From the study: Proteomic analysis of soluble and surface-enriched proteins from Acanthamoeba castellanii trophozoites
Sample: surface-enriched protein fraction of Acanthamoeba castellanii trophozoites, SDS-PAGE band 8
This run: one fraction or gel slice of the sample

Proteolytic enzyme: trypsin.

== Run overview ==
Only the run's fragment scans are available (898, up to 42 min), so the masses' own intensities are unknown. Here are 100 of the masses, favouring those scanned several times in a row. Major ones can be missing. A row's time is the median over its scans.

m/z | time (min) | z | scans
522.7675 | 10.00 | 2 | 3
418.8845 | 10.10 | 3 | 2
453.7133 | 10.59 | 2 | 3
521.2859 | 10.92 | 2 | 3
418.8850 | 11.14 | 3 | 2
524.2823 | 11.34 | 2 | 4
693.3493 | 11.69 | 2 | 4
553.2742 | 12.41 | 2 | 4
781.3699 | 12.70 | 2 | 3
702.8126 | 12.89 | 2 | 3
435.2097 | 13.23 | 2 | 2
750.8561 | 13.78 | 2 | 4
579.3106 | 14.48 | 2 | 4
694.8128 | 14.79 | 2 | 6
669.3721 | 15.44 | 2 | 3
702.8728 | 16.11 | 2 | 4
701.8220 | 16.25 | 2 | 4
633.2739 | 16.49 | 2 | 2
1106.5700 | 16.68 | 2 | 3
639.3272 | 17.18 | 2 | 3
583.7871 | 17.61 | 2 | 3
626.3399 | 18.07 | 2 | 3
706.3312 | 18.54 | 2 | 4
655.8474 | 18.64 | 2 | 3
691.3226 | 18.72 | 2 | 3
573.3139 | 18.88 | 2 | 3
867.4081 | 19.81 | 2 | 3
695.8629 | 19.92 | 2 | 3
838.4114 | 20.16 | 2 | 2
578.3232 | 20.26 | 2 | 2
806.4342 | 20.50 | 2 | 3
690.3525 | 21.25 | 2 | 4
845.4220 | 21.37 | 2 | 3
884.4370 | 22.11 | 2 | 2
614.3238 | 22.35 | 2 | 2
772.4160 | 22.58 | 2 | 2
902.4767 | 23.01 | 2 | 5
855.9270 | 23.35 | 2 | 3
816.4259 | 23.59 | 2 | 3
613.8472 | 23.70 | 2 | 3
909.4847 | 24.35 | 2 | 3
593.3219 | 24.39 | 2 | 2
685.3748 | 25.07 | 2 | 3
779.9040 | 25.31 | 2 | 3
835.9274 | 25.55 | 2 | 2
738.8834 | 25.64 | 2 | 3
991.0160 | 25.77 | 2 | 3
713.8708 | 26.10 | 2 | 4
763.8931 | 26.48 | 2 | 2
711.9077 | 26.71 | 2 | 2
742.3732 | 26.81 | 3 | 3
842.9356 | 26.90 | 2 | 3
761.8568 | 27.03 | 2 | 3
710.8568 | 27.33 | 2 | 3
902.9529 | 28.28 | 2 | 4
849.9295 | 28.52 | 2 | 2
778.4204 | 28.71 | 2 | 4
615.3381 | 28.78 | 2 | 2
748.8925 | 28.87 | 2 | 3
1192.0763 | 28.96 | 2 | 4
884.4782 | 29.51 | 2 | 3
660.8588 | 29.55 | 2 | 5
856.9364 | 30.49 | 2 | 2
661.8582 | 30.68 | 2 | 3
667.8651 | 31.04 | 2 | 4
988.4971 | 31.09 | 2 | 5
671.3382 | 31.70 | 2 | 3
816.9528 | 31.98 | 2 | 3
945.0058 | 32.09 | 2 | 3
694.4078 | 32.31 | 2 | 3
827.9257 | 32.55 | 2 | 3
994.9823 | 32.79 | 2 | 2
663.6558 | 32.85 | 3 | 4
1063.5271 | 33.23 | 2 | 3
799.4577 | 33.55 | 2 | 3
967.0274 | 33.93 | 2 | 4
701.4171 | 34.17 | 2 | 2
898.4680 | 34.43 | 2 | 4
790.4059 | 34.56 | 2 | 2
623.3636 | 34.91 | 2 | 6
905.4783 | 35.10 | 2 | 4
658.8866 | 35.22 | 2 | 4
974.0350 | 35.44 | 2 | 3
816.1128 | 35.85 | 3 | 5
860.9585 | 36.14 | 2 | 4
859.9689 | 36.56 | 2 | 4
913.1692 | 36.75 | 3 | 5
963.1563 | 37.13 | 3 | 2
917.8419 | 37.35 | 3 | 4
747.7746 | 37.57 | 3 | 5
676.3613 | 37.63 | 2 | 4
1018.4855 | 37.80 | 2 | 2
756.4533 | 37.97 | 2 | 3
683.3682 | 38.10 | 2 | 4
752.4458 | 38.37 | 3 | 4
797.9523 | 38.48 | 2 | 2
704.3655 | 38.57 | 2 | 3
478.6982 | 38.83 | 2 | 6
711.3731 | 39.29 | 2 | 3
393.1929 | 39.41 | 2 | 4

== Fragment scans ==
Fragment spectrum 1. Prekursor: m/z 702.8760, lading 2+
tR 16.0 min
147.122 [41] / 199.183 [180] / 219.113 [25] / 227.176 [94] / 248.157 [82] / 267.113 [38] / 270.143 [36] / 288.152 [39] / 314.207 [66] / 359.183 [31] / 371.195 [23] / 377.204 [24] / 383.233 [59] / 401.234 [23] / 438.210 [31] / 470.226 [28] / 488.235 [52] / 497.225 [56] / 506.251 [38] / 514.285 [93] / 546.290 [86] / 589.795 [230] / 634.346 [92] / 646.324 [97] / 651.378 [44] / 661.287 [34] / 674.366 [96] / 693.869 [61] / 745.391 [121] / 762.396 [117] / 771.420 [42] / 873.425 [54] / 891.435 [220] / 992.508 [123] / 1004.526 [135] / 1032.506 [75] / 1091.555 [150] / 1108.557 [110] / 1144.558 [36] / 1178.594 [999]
Candidate peptides:
* IISSIEQKEETK - almost certain, 99%
Peak assignments: y10 1178.594, y10(2+) 589.795, y7 891.435, a2 199.183, y9 1091.555, y8 1004.526, y6 762.396, b2 227.176, y5 634.346, y9(2+) 546.290, y2 248.157, b3 314.207, precursor-18(2+) 693.869, b4-18 383.233, y7-18 873.425, y4-18 488.235, b7 771.420, y4 506.251, y3 377.204, internal-IEQ 371.195, b4 401.234

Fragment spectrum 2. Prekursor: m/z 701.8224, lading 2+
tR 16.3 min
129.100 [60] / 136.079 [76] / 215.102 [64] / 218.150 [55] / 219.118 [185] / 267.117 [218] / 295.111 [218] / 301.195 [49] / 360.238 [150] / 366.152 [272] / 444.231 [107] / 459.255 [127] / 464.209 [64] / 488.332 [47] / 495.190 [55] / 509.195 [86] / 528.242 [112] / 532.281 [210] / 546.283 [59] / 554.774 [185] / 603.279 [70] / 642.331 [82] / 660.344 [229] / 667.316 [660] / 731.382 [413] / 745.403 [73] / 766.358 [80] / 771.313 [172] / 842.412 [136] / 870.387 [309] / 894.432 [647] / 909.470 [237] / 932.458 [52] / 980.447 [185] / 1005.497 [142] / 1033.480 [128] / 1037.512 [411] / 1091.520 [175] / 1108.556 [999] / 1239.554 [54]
Candidate peptides:
* YMAE(me)YAQGDGRK - highly likely, 90%
Peak assignments: y10 1108.556, y8 894.432, y7 731.382, y9 1037.512, b3 366.152, y6 660.344, a2 267.117, b2 295.111, y5 532.281, y10(2+) 554.774, y10-17 1091.520, y3 360.238, y6-18 642.331, internal-AE(me) 215.102, y11 1239.554

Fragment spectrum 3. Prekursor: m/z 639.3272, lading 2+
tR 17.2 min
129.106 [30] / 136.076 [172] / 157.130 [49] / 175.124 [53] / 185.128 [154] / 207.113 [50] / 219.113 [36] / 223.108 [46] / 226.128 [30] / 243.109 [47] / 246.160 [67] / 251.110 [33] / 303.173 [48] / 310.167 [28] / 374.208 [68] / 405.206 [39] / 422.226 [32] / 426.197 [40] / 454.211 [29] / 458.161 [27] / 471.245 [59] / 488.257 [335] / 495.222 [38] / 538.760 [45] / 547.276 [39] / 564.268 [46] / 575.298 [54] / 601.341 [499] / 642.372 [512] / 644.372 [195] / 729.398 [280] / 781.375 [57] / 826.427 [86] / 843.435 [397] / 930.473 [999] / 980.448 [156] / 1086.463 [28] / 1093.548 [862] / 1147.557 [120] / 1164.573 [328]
Candidate peptides:
* IAYSNQLNQAR - almost certain, 99%
Peak assignments: y8 930.473, y9 1093.548, y5 601.341, y7 843.435, y4 488.257, y10 1164.573, y6 729.398, immonium Y 136.076, b2 185.128, y10-17 1147.557, y7-17 826.427, y3 374.208, y2 246.160, a2 157.130, internal-NQ 243.109, y9-17(2+) 538.760, y9(2+) 547.276, y7(2+) 422.226

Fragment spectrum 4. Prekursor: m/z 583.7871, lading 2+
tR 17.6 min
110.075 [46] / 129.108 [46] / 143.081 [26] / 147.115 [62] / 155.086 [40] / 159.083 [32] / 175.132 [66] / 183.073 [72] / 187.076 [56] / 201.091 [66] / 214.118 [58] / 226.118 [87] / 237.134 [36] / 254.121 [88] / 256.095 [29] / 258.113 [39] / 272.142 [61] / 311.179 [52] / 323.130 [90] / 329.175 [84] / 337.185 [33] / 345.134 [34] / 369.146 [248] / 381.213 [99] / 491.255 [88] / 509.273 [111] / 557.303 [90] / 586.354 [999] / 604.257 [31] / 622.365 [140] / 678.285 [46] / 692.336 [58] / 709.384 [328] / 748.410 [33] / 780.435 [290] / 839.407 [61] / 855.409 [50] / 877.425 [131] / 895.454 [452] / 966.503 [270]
Candidate peptides:
* EAADASLQAYK - almost certain, 99%
Peak assignments: y8 895.454, y6 709.384, y7 780.435, y9 966.503, b4-18 369.146, y5 622.365, y8-18 877.425, y4 509.273, y3 381.213, b2-18 183.073, b2 201.091, y1 147.115, b9-18 839.407, internal-AA 143.081

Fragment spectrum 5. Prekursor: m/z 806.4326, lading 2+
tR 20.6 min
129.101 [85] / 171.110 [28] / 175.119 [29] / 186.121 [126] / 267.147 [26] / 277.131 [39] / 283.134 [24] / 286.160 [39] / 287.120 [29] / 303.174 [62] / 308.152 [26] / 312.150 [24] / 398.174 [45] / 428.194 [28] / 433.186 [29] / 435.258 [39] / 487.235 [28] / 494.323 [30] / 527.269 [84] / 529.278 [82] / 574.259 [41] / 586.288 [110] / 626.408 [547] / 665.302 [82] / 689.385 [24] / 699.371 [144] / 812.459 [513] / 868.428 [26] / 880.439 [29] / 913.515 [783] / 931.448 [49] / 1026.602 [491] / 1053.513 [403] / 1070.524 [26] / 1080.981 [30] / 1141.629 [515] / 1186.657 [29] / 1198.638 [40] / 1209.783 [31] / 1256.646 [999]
Candidate peptides:
* VAGKDDITGEPLIQR - almost certain, 99%
Peak assignments: y11 1256.646, y8 913.515, y5 626.408, y10 1141.629, y7 812.459, y9 1026.602, b7 699.371, b6 586.288, y2 303.174, y1 175.119, b2 171.110

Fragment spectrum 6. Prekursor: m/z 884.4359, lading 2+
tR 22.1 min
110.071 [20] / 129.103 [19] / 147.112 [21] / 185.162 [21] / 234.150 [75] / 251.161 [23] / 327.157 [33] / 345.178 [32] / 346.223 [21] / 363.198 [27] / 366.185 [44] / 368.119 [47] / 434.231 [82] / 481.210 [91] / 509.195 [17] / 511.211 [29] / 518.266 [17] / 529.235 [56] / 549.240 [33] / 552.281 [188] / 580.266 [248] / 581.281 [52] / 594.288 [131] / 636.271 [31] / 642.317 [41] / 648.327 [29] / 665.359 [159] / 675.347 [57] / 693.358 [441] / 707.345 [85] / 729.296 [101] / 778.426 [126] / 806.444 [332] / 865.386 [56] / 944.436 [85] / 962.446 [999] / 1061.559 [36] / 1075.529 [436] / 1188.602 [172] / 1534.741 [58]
Candidate peptides:
* VIDDHLLPSAASDAESK - almost certain, 99%
Peak assignments: y10 962.446, b6 693.358, y11 1075.529, b7 806.444, b5 580.266, a5 552.281, y12 1188.602, a6 665.359, y10-18 944.436, y4 434.231, b15 1534.741, b6-18 675.347, y9 865.386, internal-DDH 368.119, b10 1061.559, y3-18 345.178, y6 636.271, a2 185.162, y1 147.112, immonium H 110.071, y1-18 129.103

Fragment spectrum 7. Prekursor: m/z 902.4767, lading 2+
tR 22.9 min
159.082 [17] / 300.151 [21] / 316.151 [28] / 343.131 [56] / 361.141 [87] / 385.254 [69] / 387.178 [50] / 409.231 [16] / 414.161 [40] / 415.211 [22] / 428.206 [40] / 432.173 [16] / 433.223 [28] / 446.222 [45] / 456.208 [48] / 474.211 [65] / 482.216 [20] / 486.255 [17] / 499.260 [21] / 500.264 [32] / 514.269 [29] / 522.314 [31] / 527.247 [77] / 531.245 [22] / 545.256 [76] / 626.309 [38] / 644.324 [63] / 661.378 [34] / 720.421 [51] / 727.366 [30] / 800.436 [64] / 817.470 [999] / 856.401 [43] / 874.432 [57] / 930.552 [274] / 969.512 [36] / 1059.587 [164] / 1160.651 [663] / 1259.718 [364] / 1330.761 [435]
Candidate peptides:
* SASDIAVTELPPTHPIR - almost certain, 99%
Peak assignments: y7 817.470, y10 1160.651, y12 1330.761, y11 1259.718, y8 930.552, y9 1059.587, b4 361.141, b6-18 527.247, b6 545.256, y3 385.254, b5 474.211, y7-17 800.436, b7 644.324, b9 874.432, b4-18 343.131, y6 720.421, b5-18 456.208, a5 446.222, b9-18 856.401, b7-18 626.309, y4 522.314, b8-18 727.366, internal-SDI 316.151, internal-PPTH 433.223

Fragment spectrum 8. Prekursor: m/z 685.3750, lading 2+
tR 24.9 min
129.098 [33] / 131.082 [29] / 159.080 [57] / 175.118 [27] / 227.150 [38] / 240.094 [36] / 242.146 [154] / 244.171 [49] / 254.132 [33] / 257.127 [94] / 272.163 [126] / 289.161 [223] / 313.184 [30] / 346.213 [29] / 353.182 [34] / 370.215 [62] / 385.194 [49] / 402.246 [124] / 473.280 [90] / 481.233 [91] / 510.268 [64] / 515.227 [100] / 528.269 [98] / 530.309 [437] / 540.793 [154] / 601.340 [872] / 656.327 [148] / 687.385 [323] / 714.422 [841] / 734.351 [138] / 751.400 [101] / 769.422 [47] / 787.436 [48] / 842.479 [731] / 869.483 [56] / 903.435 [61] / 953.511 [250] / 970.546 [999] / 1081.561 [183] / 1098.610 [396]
Candidate peptides:
* SALQQQIAGAIGGR - almost certain, 99%
Peak assignments: y10 970.546, y7 601.340, y8 714.422, y9 842.479, y6 530.309, y11 1098.610, y10-17 953.511, y3 289.161, y11-17 1081.561, b6 656.327, b3 272.163, y4 402.246, b7-18 751.400, b5 528.269, y5 473.280, b5-18 510.268, b7 769.422, internal-ALQ 313.184, a2 131.082, y1 175.118

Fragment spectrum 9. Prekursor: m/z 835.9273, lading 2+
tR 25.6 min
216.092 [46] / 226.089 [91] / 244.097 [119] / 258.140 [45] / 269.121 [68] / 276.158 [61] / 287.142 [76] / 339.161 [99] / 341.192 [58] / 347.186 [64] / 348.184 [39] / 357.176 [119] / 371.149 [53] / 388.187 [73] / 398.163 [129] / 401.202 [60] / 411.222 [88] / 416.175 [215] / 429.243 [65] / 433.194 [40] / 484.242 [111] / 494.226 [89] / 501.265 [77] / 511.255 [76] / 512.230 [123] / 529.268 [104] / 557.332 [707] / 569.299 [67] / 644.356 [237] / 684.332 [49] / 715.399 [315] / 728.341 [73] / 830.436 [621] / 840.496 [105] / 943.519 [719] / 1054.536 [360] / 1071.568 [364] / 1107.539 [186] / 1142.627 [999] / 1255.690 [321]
Candidate peptides:
* ATNELAQLDASPLAEK - almost certain, 99%
Peak assignments: y11 1142.627, y9 943.519, y5 557.332, y8 830.436, y10 1071.568, y10-17 1054.536, y12 1255.690, y7 715.399, y6 644.356, b4 416.175, b4-18 398.163, b5-17 512.230, internal-NEL 357.176, b5 529.268, internal-PLAE 411.222, a5 501.265, b5-18 511.255, a4 388.187, b3-18 269.121, y3 347.186, y2 276.158, y2-18 258.140

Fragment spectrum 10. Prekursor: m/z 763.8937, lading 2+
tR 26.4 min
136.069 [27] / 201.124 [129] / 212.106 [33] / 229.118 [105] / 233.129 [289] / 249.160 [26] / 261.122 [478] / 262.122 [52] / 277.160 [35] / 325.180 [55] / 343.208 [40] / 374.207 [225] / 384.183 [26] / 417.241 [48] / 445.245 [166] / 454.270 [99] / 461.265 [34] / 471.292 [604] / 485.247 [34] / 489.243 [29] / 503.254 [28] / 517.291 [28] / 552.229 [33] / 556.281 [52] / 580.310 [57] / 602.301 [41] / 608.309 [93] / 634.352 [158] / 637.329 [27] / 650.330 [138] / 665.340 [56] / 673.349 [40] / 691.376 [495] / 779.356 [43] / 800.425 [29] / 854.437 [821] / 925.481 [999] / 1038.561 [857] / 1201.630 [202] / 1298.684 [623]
Candidate peptides:
* VEPYVTYGFPNLK - highly likely, 90%
Peak assignments: y9 1038.561, y11 1298.684, y4 471.292, y10 1201.630, a2 201.124, b2 229.118, y4-17 454.270, b4 489.243

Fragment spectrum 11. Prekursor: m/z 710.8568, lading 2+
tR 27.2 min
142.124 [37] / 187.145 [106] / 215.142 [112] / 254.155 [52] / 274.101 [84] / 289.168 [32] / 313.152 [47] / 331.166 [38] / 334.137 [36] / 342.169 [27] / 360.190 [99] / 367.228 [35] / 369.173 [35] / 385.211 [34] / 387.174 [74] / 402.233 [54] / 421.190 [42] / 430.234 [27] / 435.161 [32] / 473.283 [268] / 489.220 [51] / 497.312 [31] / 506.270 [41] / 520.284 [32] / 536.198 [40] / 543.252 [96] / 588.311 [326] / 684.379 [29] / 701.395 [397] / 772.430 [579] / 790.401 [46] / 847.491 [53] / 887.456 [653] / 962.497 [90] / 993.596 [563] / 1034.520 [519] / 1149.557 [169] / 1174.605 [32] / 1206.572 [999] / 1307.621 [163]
Candidate peptides:
* LTGDFDALDIANR - almost certain, 99%
Peak assignments: y11 1206.572, y8 887.456, y7 772.430, y9 1034.520, y6 701.395, y5 588.311, y4 473.283, y10 1149.557, y12 1307.621, b2 215.142, a2 187.145, internal-TGD 274.101, internal-FDA 334.137, b4-18 369.173

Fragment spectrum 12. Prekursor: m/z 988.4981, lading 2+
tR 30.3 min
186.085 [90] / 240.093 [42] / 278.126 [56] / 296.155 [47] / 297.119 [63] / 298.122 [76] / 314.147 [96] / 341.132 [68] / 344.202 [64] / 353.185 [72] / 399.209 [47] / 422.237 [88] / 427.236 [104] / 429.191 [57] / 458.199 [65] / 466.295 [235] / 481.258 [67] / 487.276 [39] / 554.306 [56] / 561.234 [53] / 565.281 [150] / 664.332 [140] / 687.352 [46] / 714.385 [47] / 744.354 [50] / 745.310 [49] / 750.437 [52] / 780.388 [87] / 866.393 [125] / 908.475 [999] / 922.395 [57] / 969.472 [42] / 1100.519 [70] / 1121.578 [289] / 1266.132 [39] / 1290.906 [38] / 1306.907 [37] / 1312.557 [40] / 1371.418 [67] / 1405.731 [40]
Candidate peptides:
* GQQLADELNVPFVE(me)TSSK - less likely, 35%
Peak assignments: y8 908.475, y10 1121.578, y5 565.281, b4 427.236, b3 314.147, b2 186.085, b3-17 297.119, b9 969.472

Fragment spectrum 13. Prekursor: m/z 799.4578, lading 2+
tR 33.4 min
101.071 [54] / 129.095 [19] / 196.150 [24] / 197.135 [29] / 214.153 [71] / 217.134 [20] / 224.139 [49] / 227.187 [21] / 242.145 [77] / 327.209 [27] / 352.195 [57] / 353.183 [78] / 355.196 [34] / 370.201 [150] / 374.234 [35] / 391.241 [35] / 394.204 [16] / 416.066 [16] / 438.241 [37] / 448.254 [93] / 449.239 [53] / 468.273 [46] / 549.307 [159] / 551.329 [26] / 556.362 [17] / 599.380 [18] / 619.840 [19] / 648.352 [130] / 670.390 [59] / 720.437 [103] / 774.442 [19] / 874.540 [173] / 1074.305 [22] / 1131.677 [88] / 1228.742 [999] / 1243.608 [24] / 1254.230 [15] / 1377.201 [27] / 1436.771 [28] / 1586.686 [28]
Candidate peptides:
* QLQPSGLLLVTGPFK - highly likely, 90%
Peak assignments: y12 1228.742, y8 874.540, y5 549.307, y4 448.254, y11 1131.677, b3-17 353.183, a2 214.153, y13-17(2+) 670.390, b3-18 352.195, a1 101.071, b2-18 224.139, y3 391.241, internal-PSGL 355.196

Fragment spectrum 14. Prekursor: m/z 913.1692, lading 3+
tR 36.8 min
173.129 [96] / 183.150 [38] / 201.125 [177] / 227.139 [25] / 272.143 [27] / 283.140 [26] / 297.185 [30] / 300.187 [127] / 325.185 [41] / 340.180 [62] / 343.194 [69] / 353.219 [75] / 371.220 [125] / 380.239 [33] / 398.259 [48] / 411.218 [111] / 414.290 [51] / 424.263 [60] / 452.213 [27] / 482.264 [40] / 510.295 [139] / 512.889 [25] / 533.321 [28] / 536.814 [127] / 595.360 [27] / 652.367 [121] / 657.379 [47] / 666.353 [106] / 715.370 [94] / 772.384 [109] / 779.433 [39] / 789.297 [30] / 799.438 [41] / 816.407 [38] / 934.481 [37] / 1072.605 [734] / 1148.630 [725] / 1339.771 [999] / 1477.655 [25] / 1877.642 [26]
Candidate peptides:
* TVVAAPLEAVFDGKPGLPPVITINYR - highly likely, 90%
Peak assignments: y12 1339.771, y9 1072.605, y21(2+) 1148.630, b2 201.125, b3 300.187, y9(2+) 536.814, b4 371.220, y5 666.353, a2 173.129, b4-18 353.219, b5-18 424.263, y6 779.433

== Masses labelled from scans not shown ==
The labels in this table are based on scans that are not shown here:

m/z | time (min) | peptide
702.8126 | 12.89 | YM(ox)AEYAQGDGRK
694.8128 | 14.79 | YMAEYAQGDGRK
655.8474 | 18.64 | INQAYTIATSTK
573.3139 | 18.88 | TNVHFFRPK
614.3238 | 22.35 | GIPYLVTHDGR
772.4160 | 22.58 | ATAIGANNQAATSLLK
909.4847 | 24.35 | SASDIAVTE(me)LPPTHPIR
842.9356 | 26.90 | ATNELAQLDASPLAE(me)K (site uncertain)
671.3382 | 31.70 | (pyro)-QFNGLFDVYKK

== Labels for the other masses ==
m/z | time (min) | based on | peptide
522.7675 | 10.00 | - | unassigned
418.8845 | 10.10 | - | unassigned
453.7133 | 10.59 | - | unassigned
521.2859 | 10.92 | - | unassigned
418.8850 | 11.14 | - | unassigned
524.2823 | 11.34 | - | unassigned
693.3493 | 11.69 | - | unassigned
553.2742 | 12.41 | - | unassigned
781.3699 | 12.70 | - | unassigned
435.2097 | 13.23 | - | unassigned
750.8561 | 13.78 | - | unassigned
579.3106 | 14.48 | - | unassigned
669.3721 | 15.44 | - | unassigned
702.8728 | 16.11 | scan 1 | IISSIEQKEETK
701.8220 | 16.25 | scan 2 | YMAE(me)YAQGDGRK
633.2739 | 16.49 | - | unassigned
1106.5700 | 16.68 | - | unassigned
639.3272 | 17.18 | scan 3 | IAYSNQLNQAR
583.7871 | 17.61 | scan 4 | EAADASLQAYK
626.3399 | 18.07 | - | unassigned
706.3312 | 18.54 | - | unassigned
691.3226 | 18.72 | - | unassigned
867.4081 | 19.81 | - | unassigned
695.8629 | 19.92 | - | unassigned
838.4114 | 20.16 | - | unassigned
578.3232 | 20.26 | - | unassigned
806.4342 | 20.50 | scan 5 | VAGKDDITGEPLIQR
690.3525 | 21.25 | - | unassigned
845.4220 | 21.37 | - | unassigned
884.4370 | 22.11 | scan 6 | VIDDHLLPSAASDAESK
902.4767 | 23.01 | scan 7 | SASDIAVTELPPTHPIR
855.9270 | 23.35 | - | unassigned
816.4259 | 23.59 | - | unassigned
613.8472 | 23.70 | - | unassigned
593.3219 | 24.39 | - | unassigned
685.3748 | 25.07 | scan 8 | SALQQQIAGAIGGR
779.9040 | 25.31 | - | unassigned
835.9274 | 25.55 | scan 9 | ATNELAQLDASPLAEK
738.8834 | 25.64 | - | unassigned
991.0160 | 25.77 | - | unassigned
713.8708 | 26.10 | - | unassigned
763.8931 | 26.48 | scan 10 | VEPYVTYGFPNLK
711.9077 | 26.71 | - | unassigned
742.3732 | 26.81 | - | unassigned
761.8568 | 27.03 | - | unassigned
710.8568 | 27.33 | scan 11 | LTGDFDALDIANR
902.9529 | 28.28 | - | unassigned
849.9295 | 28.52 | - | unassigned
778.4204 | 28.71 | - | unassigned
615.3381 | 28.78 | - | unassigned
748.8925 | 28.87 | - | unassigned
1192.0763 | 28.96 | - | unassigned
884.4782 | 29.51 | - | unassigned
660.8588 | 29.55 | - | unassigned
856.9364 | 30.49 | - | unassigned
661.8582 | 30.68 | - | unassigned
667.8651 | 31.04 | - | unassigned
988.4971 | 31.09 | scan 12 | GQQLADELNVPFVE(me)TSSK (only a guess)
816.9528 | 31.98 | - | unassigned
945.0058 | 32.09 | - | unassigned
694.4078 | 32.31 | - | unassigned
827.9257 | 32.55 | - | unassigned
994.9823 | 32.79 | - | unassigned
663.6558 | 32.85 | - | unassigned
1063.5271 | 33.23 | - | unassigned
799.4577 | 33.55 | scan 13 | QLQPSGLLLVTGPFK
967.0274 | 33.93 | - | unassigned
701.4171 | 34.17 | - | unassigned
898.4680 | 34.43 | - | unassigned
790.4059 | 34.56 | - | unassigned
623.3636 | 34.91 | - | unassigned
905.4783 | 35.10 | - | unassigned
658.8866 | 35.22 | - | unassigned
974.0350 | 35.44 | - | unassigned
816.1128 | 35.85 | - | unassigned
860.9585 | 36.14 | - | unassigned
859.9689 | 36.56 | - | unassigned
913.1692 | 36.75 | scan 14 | TVVAAPLEAVFDGKPGLPPVITINYR
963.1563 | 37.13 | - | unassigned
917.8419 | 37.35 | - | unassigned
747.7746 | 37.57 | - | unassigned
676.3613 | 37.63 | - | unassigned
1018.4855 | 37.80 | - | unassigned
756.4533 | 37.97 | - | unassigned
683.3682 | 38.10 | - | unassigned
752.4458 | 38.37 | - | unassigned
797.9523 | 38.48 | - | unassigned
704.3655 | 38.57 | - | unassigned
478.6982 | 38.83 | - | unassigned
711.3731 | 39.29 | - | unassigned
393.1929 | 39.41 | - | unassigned